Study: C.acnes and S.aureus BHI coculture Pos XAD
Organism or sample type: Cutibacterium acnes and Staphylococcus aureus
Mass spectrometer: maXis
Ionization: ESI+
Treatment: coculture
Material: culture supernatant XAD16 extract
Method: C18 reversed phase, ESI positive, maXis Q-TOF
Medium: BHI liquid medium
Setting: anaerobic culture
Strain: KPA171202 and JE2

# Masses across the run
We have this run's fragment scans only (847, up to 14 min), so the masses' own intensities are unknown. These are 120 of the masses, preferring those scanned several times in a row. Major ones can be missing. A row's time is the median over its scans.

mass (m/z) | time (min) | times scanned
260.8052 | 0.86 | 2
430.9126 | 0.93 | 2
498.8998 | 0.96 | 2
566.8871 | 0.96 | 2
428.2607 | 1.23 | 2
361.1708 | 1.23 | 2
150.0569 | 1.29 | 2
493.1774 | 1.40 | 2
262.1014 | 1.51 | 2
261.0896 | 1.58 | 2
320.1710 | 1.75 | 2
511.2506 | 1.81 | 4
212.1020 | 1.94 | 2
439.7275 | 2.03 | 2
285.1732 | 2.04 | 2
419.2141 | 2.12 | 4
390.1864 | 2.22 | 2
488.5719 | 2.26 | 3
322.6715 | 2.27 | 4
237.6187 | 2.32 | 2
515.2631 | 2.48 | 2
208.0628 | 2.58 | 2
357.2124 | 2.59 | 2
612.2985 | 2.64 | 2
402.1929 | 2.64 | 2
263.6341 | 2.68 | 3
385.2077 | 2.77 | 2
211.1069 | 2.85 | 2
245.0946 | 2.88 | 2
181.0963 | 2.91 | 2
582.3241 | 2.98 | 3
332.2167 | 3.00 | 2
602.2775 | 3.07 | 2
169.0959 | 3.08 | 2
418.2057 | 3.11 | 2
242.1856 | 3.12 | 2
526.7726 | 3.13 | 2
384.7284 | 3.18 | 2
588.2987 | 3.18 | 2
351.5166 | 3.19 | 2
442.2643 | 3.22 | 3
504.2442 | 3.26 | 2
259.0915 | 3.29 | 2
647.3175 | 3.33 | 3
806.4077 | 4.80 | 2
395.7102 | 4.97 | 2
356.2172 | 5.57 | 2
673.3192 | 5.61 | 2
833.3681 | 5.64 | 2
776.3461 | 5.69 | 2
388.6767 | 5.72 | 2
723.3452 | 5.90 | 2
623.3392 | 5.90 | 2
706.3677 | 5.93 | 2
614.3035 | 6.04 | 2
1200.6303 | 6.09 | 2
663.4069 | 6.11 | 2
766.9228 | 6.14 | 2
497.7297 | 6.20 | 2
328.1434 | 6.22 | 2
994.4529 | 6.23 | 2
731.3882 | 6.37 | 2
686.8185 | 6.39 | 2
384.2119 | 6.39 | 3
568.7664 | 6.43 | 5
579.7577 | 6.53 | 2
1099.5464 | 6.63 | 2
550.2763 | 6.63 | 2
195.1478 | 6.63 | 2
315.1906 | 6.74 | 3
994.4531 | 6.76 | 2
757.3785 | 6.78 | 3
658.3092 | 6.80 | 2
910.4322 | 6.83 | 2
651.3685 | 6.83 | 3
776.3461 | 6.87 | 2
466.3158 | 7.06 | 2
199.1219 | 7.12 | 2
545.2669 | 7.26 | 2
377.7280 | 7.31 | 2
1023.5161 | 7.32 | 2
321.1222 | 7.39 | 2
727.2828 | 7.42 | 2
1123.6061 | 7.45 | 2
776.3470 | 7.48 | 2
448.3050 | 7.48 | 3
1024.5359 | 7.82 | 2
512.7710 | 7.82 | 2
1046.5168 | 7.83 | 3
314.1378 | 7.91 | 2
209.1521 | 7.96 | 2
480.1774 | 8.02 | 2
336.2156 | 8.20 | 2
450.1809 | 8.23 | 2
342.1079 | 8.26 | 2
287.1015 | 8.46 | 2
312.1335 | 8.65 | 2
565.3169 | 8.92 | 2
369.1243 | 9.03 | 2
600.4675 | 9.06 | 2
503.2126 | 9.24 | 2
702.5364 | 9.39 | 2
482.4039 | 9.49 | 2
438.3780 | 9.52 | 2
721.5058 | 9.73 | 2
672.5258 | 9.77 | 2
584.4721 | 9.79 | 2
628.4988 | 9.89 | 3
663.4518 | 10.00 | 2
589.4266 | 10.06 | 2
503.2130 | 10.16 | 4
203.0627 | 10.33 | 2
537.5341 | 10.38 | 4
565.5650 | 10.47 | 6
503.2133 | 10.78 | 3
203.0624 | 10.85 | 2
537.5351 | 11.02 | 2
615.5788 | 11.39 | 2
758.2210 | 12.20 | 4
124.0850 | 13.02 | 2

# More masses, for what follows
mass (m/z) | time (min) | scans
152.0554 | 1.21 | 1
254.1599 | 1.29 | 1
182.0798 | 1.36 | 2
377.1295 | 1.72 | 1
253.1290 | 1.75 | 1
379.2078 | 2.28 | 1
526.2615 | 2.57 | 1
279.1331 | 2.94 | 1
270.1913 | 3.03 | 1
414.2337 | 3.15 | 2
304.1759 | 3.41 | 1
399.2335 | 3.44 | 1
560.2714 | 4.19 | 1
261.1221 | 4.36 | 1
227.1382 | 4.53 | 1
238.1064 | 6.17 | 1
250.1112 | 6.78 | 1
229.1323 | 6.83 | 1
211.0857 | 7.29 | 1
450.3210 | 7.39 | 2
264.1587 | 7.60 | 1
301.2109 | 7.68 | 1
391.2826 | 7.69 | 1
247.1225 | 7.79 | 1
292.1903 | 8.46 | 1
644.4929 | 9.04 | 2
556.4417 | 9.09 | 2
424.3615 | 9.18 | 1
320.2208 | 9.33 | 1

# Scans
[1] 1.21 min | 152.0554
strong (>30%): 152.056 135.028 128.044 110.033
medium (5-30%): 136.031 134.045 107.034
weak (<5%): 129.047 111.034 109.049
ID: Level 2: guanine | C5H5N5O | [M+H]+ | Nc1nc(=O)c2[nH]cnc2[nH]1 Stereochemistry is not determined.
Peaks: 110.033: C4H4N3O+; 134.045: C5H4N5+; 135.028: C5H3N4O+; 152.056: precursor

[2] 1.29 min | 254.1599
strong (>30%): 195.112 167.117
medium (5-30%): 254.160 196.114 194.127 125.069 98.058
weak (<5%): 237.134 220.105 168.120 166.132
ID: [M+H]+ of C11H19N5O2; a weak lead is Verpacamide A, NC(N)=NCCCC1NC(=O)C2CCCN2C1=O or something close to it. Class: Carboxylic acids and derivatives.
Peaks: 125.069: C6H9N2O+; 167.117: C9H15N2O+; 194.127: C10H16N3O+; 195.112: C10H15N2O2+; 254.160: precursor

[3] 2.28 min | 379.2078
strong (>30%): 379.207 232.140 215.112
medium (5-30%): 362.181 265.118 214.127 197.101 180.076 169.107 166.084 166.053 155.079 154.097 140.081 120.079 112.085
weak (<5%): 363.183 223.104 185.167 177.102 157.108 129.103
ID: [M+H]+ of C17H26N6O4; probably Arg-Gly-Phe, NC(N)=NCCCC(N)C(=O)NCC(=O)NC(Cc1ccccc1)C(=O)O or a near isomer. Class: Polypeptides.
Peaks: 112.085: C5H10N3+; 120.079: C8H10N+; 140.081: C6H10N3O+; 154.097: C7H12N3O+; 155.079: C5H9N5O+•; 157.108: C6H13N4O+; 166.084: C9H12NO2+; 169.107: C7H13N4O+; 180.076: C10H12O3+•; 197.101: C8H13N4O2+; 214.127: C8H16N5O2+; 215.112: C8H15N4O3+; 265.118: C14H13N6+; 362.181: C17H24N5O4+; 379.207: precursor

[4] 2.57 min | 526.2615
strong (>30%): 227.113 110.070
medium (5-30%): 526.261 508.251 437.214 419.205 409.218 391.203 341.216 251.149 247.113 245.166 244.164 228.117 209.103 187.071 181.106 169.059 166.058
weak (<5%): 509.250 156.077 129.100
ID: [M+H]+ of C22H35N7O8; a weak lead is CC(C)CC(NC(=O)CNC(=O)C(N)CCC(=O)O)C(=O)NC(Cc1cnc[nH]1)C(=O)NC(C)C(=O)O or something close to it. Class: Polypeptides.
Peaks: 110.070: C5H8N3+; 169.059: C7H9N2O3+; 181.106: C7H17O5+; 209.103: C11H15NO3+•; 227.113: C9H15N4O3+; 244.164: C11H22N3O3+; 247.113: C7H15N6O4+; 341.216: C16H29N4O4+; 526.261: precursor
Chance of each structure for C22H35N7O8 [M+H]+: CC(C)CC(NC(=O)CNC(=O)C(N)CCC(=O)O)C(=O)NC(Cc1cnc[nH]1)C(=O)NC(C)C(=O)O, p=24%; CCC(C)C(NC(=O)CNC(=O)C(N)CCC(=O)O)C(=O)NC(Cc1cnc[nH]1)C(=O)NC(C)C(=O)O (in silico), p=3%; something else, p=73%

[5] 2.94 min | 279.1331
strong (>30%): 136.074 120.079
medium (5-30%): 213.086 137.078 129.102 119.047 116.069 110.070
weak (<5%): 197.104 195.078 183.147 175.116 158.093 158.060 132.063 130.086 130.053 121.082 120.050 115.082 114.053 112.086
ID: [M+H]+ of C14H18N2O4; a weak lead is tyrosyl-proline, NC(Cc1ccc(O)cc1)C(=O)N1CCCC1C(=O)O or something close to it. Class: Carboxylic acids and derivatives.
Peaks: 116.069: C5H10NO2+; 119.047: C8H7O+; 120.079: C8H10N+; 136.074: C8H10NO+; 213.086: C9H13N2O4+

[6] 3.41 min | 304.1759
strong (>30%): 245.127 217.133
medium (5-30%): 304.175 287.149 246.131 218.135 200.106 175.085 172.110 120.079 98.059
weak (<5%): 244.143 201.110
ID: [M+H]+ of C15H21N5O2; probably N=C(N)NCCCC1NC(=O)C(Cc2ccccc2)NC1=O or a near isomer.
Peaks: 98.059: C5H8NO+; 120.079: C8H10N+; 172.110: C12H14N+; 175.085: C10H11N2O+; 200.106: C13H14NO+; 217.133: C13H17N2O+; 245.127: C14H17N2O2+; 287.149: C15H19N4O2+; 304.175: precursor

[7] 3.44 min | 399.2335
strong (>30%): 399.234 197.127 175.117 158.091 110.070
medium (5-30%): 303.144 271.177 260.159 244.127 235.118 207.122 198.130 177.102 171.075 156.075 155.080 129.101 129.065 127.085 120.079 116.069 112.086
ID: [M+H]+ of C17H30N6O5; a weak lead is Pyroglutamylisoleucylarginine, CCC(C)C(NC(=O)C1CCC(=O)N1)C(=O)NC(CCCN=C(N)N)C(=O)O or something close to it.
Peaks: 110.070: C5H8N3+; 112.086: C5H10N3+; 116.069: C5H10NO2+; 120.079: C8H10N+; 127.085: C6H11N2O+; 129.065: C5H9N2O2+; 129.101: C6H13N2O+; 155.080: C7H11N2O2+; 156.075: C6H10N3O2+; 158.091: C6H12N3O2+; 171.075: C7H11N2O3+; 175.117: C6H15N4O2+; 197.127: C10H17N2O2+; 235.118: C13H17NO3+•; 244.127: C10H18N3O4+; 260.159: C11H22N3O4+; 303.144: C15H19N4O3+; 399.234: precursor

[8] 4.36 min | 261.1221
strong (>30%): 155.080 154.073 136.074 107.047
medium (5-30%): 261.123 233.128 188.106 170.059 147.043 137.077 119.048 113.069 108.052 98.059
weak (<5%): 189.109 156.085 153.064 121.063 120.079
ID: [M+H]+ of C14H16N2O3. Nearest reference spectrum cyclo(tyrosyl-prolyl), O=C1NC(Cc2ccc(O)cc2)C(=O)N2CCCC12; the fit is partial, so an isomer is as likely. Belongs to Carboxylic acids and derivatives.
Peaks: 98.059: C5H8NO+; 107.047: C7H7O+; 113.069: C5H9N2O+; 119.048: C8H7O+; 121.063: C8H9O+; 136.074: C8H10NO+; 147.043: C9H7O2+; 153.064: C7H9N2O2+; 154.073: C7H10N2O2+•; 155.080: C7H11N2O2+; 188.106: C12H14NO+; 261.123: precursor

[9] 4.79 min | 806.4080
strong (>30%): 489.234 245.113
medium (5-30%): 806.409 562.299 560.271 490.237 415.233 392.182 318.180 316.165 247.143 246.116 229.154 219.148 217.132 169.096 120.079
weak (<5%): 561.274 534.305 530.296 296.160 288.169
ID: [M+H]+ of C41H55N7O10; a weak lead is CC(NC(=O)C(NC(=O)C(N)Cc1ccccc1)C(C)C)C(=O)N1CCCC1C(=O)NC(Cc1ccccc1)C(=O)N1CCCC1C(=O)NC(CCC(=O)O)C(=O)O or something close to it. Class: Carboxylic acids and derivatives.
Peaks: 120.079: C8H10N+; 169.096: C8H13N2O2+; 217.132: C13H17N2O+; 219.148: C13H19N2O+; 229.154: C11H21N2O3+; 245.113: C11H13N6O+; 247.143: C14H19N2O2+; 489.234: C29H33N2O5+; 560.271: C32H38N3O6+; 806.409: precursor

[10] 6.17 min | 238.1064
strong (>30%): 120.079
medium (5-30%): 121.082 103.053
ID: N-lactoyl-phenylalanine, CC(O)C(=O)NC(Cc1ccccc1)C(=O)O; C12H15NO4, [M+H]+. No standard was run. Class: Carboxylic acids and derivatives.
Peaks: 103.053: C8H7+; 120.079: C8H10N+ phenylalanine immonium
Chance of each structure for C12H15NO4 [M+H]+: N-lactoyl-phenylalanine, CC(O)C(=O)NC(Cc1ccccc1)C(=O)O, p=93%; something else, p=7%

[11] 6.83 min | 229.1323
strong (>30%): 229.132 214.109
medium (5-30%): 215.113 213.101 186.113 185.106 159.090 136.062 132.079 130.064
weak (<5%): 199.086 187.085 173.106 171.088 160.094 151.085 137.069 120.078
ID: [M+H]+ of C14H16N2O, probably Aureusimine B, CC(C)c1ncc(Cc2ccccc2)[nH]c1=O.
Peaks: 130.064: C9H8N+; 132.079: C9H10N+; 159.090: C10H11N2+; 185.106: C12H13N2+; 213.101: C13H13N2O+; 214.109: C13H14N2O+•; 229.132: precursor
Chance of each structure for C14H16N2O [M+H]+: Aureusimine B, CC(C)c1ncc(Cc2ccccc2)[nH]c1=O, p=72%; something else, p=28%

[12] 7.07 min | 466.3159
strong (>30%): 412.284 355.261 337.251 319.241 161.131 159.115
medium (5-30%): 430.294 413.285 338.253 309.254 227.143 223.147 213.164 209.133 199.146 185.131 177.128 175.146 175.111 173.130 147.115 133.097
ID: Level 2: glycohyocholic acid | C26H43NO6 | [M+H]+ | CC(CCC(=O)NCC(=O)O)C1CCC2C3C(O)C(O)C4CC(O)CCC4(C)C3CCC12C Regioisomers cannot be ruled out by MS2.
Peaks: 147.115: C11H15+; 159.115: C12H15+; 161.131: C12H17+; 173.130: C13H17+; 175.111: C12H15O+; 175.146: C13H19+; 185.131: C14H17+; 199.146: C15H19+; 223.147: C17H19+; 309.254: C23H33+; 337.251: C24H33O+; 355.261: C24H35O2+

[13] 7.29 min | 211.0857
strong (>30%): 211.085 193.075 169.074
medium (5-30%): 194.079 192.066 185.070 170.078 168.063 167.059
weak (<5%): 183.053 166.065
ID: [M+H]+ of 1-acetyl beta carboline (C13H10N2O); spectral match. CC(=O)c1nccc2c1[nH]c1ccccc12.
Peaks: 167.059: C11H7N2+; 169.074: C11H9N2+; 185.070: C11H9N2O+; 193.075: C13H9N2+; 211.085: precursor

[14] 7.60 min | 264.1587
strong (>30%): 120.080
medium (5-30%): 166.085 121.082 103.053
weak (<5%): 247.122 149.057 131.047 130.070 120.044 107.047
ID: [M+H]+ of C15H21NO3; a weak lead is 2-(4-methylpentanoylamino)-3-phenylpropanoic acid, CC(C)CCC(=O)NC(Cc1ccccc1)C(=O)O or something close to it. Class: Carboxylic acids and derivatives.
Peaks: 103.053: C8H7+; 120.080: C8H10N+; 166.085: C9H12NO2+

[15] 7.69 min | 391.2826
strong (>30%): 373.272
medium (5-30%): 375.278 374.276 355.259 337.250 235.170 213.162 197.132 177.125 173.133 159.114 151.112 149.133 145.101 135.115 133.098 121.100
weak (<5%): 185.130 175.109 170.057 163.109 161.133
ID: [M+H]+ of C24H38O4; a weak lead is CC(CCC(=O)O)C1CCC2C3CC(=O)C4CC(O)CCC4(C)C3CCC12C or something close to it. Class: Steroids and steroid derivatives. This scan alone may not settle the call.
Peaks: 121.100: C9H13+; 135.115: C10H15+; 145.101: C11H13+; 197.132: C15H17+; 213.162: C16H21+; 337.250: C24H33O+; 355.259: C24H35O2+; 373.272: C24H37O3+
Chance of each structure for C24H38O4 [M+H]+: CC(CCC(=O)O)C1CCC2C3CC(=O)C4CC(O)CCC4(C)C3CCC12C, p=43%; 3a,7k-chenodeoxy-cholic-acid, CC(CCC(=O)O)C1CCC2C3C(=O)CC4CC(O)CCC4(C)C3CCC12C, p=9%; 3beta-Hydroxy-11-oxo-5beta-cholan-24-oic Acid, CC(CCC(=O)O)C1CCC2C3CCC4CC(O)CCC4(C)C3C(=O)CC12C, p=7%; CC(CCC(=O)O)C1CCC2C3CCC4CC(O)C(=O)CC4(C)C3CCC12C, p=3%; something else, p=38%

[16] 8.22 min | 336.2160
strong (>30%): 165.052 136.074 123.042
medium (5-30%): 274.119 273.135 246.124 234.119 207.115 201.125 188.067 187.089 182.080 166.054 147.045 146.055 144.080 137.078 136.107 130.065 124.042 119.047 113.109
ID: [M+H]+ of C19H29NO4, probably C10:0 N-Acyl Tyrosine, CCCCCCCCCC(=O)NC(Cc1ccc(O)cc1)C(=O)O. Class: Carboxylic acids and derivatives.
Peaks: 119.047: C8H7O+; 130.065: C9H8N+; 136.074: C8H10NO+ tyrosine immonium; 144.080: C10H10N+; 165.052: C9H9O3+; 182.080: C9H12NO3+; 201.125: C14H17O+; 207.115: C16H15+
Chance of each structure for C19H29NO4 [M+H]+: C10:0 N-Acyl Tyrosine, CCCCCCCCCC(=O)NC(Cc1ccc(O)cc1)C(=O)O, p=82%; something else, p=18%

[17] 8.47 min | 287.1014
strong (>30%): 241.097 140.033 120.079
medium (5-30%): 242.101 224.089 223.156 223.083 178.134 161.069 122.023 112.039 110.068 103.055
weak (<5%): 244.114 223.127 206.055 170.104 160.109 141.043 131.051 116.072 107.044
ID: [M+H]+ of C15H14N2O4; best candidate, uncertain: O=C(NC(Cc1ccccc1)C(=O)O)c1ncccc1O. Class: Carboxylic acids and derivatives.
Peaks: 112.039: C5H6NO2+; 120.079: C8H10N+; 122.023: C6H4NO2+; 140.033: C6H6NO3+; 161.069: C9H9N2O+; 223.083: C11H13NO4+•
Chance of each structure for C15H14N2O4 [M+H]+: O=C(NC(Cc1ccccc1)C(=O)O)c1ncccc1O, p=57%; something else, p=43%

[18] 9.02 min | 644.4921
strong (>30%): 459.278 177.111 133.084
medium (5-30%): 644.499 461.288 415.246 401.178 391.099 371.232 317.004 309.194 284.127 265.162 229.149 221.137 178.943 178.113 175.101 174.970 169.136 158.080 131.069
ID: [M+NH4]+ of C32H66O11; a weak lead is CCCCCCCCCCCCOCCOCCOCCOCCOCCOCCOCCOCCOCCOCCO or something close to it. Class: Organooxygen compounds.
Peaks: 131.069: C6H11O3+; 133.084: C6H13O3+; 158.080: C7H12NO3+; 177.111: C8H17O4+; 221.137: C10H21O5+; 265.162: C12H25O6+; 459.278: C20H43O11+

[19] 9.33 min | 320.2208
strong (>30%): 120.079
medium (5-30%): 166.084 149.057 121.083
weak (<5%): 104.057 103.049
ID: Neutral formula C19H29NO3 ([M+H]+); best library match Phe-C10:0, SMILES CCCCCCCCCC(=O)NC(Cc1ccccc1)C(=O)O.
Peaks: 120.079: C8H10N+ phenylalanine immonium; 166.084: C9H12NO2+

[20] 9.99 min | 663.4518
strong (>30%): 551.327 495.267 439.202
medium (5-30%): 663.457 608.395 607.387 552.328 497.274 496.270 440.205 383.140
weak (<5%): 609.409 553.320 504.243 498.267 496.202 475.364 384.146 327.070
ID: Tris(2,4-di-tert-butylphenyl)phosphate, C42H63O4P, [M+H]+, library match (level 2). SMILES CC(C)(C)c1ccc(OP(=O)(Oc2ccc(C(C)(C)C)cc2C(C)(C)C)Oc2ccc(C(C)(C)C)cc2C(C)(C)C)c(C(C)(C)C)c1 A positional isomer or stereoisomer could give the same spectrum. Compound class: Organic acids and derivatives / Organic phosphoric acids and derivatives.
Peaks: 551.327: C34H48O4P+; 607.387: C38H56O4P+

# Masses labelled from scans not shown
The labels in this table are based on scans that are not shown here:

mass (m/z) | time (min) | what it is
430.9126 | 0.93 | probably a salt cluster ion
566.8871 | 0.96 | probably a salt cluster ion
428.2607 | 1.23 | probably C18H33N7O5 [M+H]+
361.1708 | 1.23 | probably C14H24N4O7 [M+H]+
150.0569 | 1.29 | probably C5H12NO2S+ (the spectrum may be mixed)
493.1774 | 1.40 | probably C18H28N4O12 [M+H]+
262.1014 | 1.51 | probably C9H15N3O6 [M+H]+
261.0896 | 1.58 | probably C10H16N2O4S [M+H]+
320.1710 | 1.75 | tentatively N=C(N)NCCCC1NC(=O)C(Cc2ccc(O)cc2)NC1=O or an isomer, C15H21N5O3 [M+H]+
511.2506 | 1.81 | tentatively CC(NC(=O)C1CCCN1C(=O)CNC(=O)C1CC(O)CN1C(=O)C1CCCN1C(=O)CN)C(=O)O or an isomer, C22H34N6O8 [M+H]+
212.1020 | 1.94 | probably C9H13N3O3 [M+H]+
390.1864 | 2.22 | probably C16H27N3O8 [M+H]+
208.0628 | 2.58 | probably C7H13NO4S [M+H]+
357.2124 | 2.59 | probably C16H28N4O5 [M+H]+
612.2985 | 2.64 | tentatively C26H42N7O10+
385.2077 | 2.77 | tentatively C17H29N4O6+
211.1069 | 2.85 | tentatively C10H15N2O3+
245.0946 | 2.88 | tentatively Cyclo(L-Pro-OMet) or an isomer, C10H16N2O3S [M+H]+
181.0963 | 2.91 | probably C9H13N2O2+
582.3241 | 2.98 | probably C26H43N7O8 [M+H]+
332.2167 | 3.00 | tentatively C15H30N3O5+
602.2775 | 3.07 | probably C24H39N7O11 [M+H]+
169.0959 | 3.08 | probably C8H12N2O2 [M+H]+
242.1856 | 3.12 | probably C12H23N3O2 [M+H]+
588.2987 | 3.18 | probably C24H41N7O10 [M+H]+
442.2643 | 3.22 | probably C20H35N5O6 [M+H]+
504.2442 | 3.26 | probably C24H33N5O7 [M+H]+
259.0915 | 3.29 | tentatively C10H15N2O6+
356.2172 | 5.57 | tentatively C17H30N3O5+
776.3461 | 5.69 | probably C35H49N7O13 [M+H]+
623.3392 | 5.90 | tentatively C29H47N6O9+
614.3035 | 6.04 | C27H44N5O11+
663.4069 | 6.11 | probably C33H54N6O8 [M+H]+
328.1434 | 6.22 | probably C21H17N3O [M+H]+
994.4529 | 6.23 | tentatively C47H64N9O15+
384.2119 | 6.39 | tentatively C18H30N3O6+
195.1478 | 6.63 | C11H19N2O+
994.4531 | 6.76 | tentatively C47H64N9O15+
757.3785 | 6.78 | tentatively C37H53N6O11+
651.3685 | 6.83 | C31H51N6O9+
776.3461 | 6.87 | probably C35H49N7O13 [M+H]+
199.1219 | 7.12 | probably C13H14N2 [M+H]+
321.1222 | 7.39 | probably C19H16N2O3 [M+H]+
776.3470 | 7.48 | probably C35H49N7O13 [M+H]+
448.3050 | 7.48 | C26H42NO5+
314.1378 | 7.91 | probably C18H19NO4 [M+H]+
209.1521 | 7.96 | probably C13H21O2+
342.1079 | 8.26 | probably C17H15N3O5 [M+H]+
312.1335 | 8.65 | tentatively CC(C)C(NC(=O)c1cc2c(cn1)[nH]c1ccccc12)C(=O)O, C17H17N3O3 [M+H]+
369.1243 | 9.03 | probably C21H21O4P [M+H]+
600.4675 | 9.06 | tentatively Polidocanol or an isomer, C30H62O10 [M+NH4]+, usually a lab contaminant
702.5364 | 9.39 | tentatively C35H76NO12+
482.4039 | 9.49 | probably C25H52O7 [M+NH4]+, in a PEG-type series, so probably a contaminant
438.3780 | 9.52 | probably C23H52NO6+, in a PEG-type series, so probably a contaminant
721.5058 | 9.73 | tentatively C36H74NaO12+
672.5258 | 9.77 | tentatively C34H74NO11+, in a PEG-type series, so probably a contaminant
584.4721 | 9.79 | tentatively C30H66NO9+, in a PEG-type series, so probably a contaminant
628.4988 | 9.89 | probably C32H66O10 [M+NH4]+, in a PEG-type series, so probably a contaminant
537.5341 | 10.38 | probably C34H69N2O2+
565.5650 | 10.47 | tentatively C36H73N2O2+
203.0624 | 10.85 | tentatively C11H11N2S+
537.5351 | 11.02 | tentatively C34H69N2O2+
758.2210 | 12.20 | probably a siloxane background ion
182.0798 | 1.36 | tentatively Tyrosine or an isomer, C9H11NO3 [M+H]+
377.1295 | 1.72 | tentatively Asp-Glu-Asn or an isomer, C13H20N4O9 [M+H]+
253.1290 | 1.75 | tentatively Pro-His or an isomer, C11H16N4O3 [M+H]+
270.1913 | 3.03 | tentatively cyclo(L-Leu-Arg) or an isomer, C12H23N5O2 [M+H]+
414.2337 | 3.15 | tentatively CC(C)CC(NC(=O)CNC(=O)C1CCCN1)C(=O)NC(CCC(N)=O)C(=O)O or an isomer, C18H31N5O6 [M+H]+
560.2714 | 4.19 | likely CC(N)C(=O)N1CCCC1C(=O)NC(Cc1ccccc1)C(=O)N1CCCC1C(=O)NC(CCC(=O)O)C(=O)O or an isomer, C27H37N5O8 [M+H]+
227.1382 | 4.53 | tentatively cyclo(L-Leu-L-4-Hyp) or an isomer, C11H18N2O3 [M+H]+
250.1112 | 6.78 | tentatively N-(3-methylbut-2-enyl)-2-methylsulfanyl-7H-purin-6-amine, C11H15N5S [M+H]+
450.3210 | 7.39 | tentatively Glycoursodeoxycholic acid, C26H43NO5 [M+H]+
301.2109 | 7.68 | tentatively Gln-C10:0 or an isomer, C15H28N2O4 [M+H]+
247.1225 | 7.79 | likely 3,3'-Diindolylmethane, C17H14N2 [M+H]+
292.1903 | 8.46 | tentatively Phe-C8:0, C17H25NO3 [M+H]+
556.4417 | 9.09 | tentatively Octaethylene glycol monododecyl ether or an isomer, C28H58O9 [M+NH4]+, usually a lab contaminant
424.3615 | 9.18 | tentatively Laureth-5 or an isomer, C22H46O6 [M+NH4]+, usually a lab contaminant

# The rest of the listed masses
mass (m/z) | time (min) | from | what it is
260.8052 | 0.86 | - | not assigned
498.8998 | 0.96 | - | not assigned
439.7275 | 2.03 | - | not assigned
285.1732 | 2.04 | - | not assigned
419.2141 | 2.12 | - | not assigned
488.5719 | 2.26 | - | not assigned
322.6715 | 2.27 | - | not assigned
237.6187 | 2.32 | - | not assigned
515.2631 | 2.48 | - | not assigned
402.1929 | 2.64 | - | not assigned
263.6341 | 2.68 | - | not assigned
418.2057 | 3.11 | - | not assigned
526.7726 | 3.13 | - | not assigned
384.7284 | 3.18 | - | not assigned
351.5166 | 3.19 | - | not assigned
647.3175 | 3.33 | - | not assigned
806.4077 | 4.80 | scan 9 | tentatively CC(NC(=O)C(NC(=O)C(N)Cc1ccccc1)C(C)C)C(=O)N1CCCC1C(=O)NC(Cc1ccccc1)C(=O)N1CCCC1C(=O)NC(CCC(=O)O)C(=O)O or an isomer, C41H55N7O10 [M+H]+
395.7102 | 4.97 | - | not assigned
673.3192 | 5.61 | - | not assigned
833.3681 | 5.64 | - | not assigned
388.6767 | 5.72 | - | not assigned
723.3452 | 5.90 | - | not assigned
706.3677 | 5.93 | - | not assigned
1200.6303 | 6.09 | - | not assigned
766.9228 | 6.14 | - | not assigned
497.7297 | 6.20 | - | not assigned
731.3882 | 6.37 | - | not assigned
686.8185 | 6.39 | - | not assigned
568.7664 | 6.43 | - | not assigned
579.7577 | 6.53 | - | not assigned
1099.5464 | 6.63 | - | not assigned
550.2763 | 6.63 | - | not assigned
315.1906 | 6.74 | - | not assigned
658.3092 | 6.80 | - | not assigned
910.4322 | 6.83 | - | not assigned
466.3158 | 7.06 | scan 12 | putatively glycohyocholic acid, C26H43NO6 [M+H]+
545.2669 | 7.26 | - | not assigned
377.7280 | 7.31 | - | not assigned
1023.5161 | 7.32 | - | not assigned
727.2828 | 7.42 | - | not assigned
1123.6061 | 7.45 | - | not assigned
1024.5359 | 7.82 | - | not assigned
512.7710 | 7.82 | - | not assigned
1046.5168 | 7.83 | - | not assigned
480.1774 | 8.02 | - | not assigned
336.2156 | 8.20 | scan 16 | likely C10:0 N-Acyl Tyrosine, C19H29NO4 [M+H]+
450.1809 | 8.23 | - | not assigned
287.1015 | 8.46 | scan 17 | tentatively O=C(NC(Cc1ccccc1)C(=O)O)c1ncccc1O, C15H14N2O4 [M+H]+
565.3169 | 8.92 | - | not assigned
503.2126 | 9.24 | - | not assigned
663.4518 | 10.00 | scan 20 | putatively Tris(2,4-di-tert-butylphenyl)phosphate, C42H63O4P [M+H]+, usually a lab contaminant
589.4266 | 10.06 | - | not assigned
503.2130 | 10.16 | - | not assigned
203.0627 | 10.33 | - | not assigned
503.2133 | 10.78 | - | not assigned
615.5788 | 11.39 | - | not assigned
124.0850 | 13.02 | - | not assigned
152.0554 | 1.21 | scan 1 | putatively guanine, C5H5N5O [M+H]+
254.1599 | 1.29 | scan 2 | tentatively Verpacamide A or an isomer, C11H19N5O2 [M+H]+
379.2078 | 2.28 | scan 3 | likely Arg-Gly-Phe or an isomer, C17H26N6O4 [M+H]+
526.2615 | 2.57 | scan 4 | tentatively CC(C)CC(NC(=O)CNC(=O)C(N)CCC(=O)O)C(=O)NC(Cc1cnc[nH]1)C(=O)NC(C)C(=O)O or an isomer, C22H35N7O8 [M+H]+
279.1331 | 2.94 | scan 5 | tentatively tyrosyl-proline or an isomer, C14H18N2O4 [M+H]+
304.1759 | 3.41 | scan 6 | likely N=C(N)NCCCC1NC(=O)C(Cc2ccccc2)NC1=O or an isomer, C15H21N5O2 [M+H]+
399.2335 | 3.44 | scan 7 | tentatively Pyroglutamylisoleucylarginine or an isomer, C17H30N6O5 [M+H]+
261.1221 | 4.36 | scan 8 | tentatively cyclo(tyrosyl-prolyl) or an isomer, C14H16N2O3 [M+H]+
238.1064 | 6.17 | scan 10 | N-lactoyl-phenylalanine, C12H15NO4 [M+H]+
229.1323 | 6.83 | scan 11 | likely Aureusimine B, C14H16N2O [M+H]+
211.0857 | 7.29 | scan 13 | putatively 1-acetyl beta carboline, C13H10N2O [M+H]+
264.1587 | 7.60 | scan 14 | tentatively 2-(4-methylpentanoylamino)-3-phenylpropanoic acid or an isomer, C15H21NO3 [M+H]+
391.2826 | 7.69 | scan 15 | tentatively CC(CCC(=O)O)C1CCC2C3CC(=O)C4CC(O)CCC4(C)C3CCC12C or an isomer, C24H38O4 [M+H]+
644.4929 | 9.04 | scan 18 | tentatively CCCCCCCCCCCCOCCOCCOCCOCCOCCOCCOCCOCCOCCOCCO or an isomer, C32H66O11 [M+NH4]+, usually a lab contaminant
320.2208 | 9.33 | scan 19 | putatively Phe-C10:0, C19H29NO3 [M+H]+

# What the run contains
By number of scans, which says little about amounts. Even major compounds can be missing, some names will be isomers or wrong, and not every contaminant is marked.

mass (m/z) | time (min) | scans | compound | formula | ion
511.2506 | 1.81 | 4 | tentatively CC(NC(=O)C1CCCN1C(=O)CNC(=O)C1CC(O)CN1C(=O)C1CCCN1C(=O)CN)C(=O)O or an isomer | C22H34N6O8 | [M+H]+
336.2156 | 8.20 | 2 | likely C10:0 N-Acyl Tyrosine | C19H29NO4 | [M+H]+
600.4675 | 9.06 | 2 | tentatively Polidocanol or an isomer, usually a lab contaminant | C30H62O10 | [M+NH4]+
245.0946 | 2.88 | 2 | tentatively Cyclo(L-Pro-OMet) or an isomer | C10H16N2O3S | [M+H]+
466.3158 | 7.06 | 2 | putatively glycohyocholic acid | C26H43NO6 | [M+H]+
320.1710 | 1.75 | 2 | tentatively N=C(N)NCCCC1NC(=O)C(Cc2ccc(O)cc2)NC1=O or an isomer | C15H21N5O3 | [M+H]+
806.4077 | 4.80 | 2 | tentatively CC(NC(=O)C(NC(=O)C(N)Cc1ccccc1)C(C)C)C(=O)N1CCCC1C(=O)NC(Cc1ccccc1)C(=O)N1CCCC1C(=O)NC(CCC(=O)O)C(=O)O or an isomer | C41H55N7O10 | [M+H]+
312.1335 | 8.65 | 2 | tentatively CC(C)C(NC(=O)c1cc2c(cn1)[nH]c1ccccc12)C(=O)O | C17H17N3O3 | [M+H]+
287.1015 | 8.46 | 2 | tentatively O=C(NC(Cc1ccccc1)C(=O)O)c1ncccc1O | C15H14N2O4 | [M+H]+
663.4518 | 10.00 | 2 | putatively Tris(2,4-di-tert-butylphenyl)phosphate, usually a lab contaminant | C42H63O4P | [M+H]+
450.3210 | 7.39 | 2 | tentatively Glycoursodeoxycholic acid | C26H43NO5 | [M+H]+
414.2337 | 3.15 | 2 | tentatively CC(C)CC(NC(=O)CNC(=O)C1CCCN1)C(=O)NC(CCC(N)=O)C(=O)O or an isomer | C18H31N5O6 | [M+H]+
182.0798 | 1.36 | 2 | tentatively Tyrosine or an isomer | C9H11NO3 | [M+H]+
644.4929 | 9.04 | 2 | tentatively CCCCCCCCCCCCOCCOCCOCCOCCOCCOCCOCCOCCOCCOCCO or an isomer, usually a lab contaminant | C32H66O11 | [M+NH4]+
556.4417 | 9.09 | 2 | tentatively Octaethylene glycol monododecyl ether or an isomer, usually a lab contaminant | C28H58O9 | [M+NH4]+
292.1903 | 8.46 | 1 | tentatively Phe-C8:0 | C17H25NO3 | [M+H]+
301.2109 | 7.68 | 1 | tentatively Gln-C10:0 or an isomer | C15H28N2O4 | [M+H]+
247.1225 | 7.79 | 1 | likely 3,3'-Diindolylmethane | C17H14N2 | [M+H]+
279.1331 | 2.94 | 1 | tentatively tyrosyl-proline or an isomer | C14H18N2O4 | [M+H]+
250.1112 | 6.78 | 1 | tentatively N-(3-methylbut-2-enyl)-2-methylsulfanyl-7H-purin-6-amine | C11H15N5S | [M+H]+
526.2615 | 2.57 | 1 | tentatively CC(C)CC(NC(=O)CNC(=O)C(N)CCC(=O)O)C(=O)NC(Cc1cnc[nH]1)C(=O)NC(C)C(=O)O or an isomer | C22H35N7O8 | [M+H]+
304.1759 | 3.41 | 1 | likely N=C(N)NCCCC1NC(=O)C(Cc2ccccc2)NC1=O or an isomer | C15H21N5O2 | [M+H]+
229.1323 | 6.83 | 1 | likely Aureusimine B | C14H16N2O | [M+H]+
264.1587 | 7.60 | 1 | tentatively 2-(4-methylpentanoylamino)-3-phenylpropanoic acid or an isomer | C15H21NO3 | [M+H]+
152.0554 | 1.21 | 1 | putatively guanine | C5H5N5O | [M+H]+
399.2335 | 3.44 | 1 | tentatively Pyroglutamylisoleucylarginine or an isomer | C17H30N6O5 | [M+H]+
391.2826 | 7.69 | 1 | tentatively CC(CCC(=O)O)C1CCC2C3CC(=O)C4CC(O)CCC4(C)C3CCC12C or an isomer | C24H38O4 | [M+H]+
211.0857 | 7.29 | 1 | putatively 1-acetyl beta carboline | C13H10N2O | [M+H]+
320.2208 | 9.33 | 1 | putatively Phe-C10:0 | C19H29NO3 | [M+H]+
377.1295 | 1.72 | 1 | tentatively Asp-Glu-Asn or an isomer | C13H20N4O9 | [M+H]+
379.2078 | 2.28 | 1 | likely Arg-Gly-Phe or an isomer | C17H26N6O4 | [M+H]+
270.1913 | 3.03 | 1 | tentatively cyclo(L-Leu-Arg) or an isomer | C12H23N5O2 | [M+H]+
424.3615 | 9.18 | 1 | tentatively Laureth-5 or an isomer, usually a lab contaminant | C22H46O6 | [M+NH4]+
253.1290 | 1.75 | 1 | tentatively Pro-His or an isomer | C11H16N4O3 | [M+H]+
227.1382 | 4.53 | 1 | tentatively cyclo(L-Leu-L-4-Hyp) or an isomer | C11H18N2O3 | [M+H]+
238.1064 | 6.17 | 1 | N-lactoyl-phenylalanine | C12H15NO4 | [M+H]+
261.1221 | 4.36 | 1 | tentatively cyclo(tyrosyl-prolyl) or an isomer | C14H16N2O3 | [M+H]+
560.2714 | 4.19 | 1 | likely CC(N)C(=O)N1CCCC1C(=O)NC(Cc1ccccc1)C(=O)N1CCCC1C(=O)NC(CCC(=O)O)C(=O)O or an isomer | C27H37N5O8 | [M+H]+
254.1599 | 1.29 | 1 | tentatively Verpacamide A or an isomer | C11H19N5O2 | [M+H]+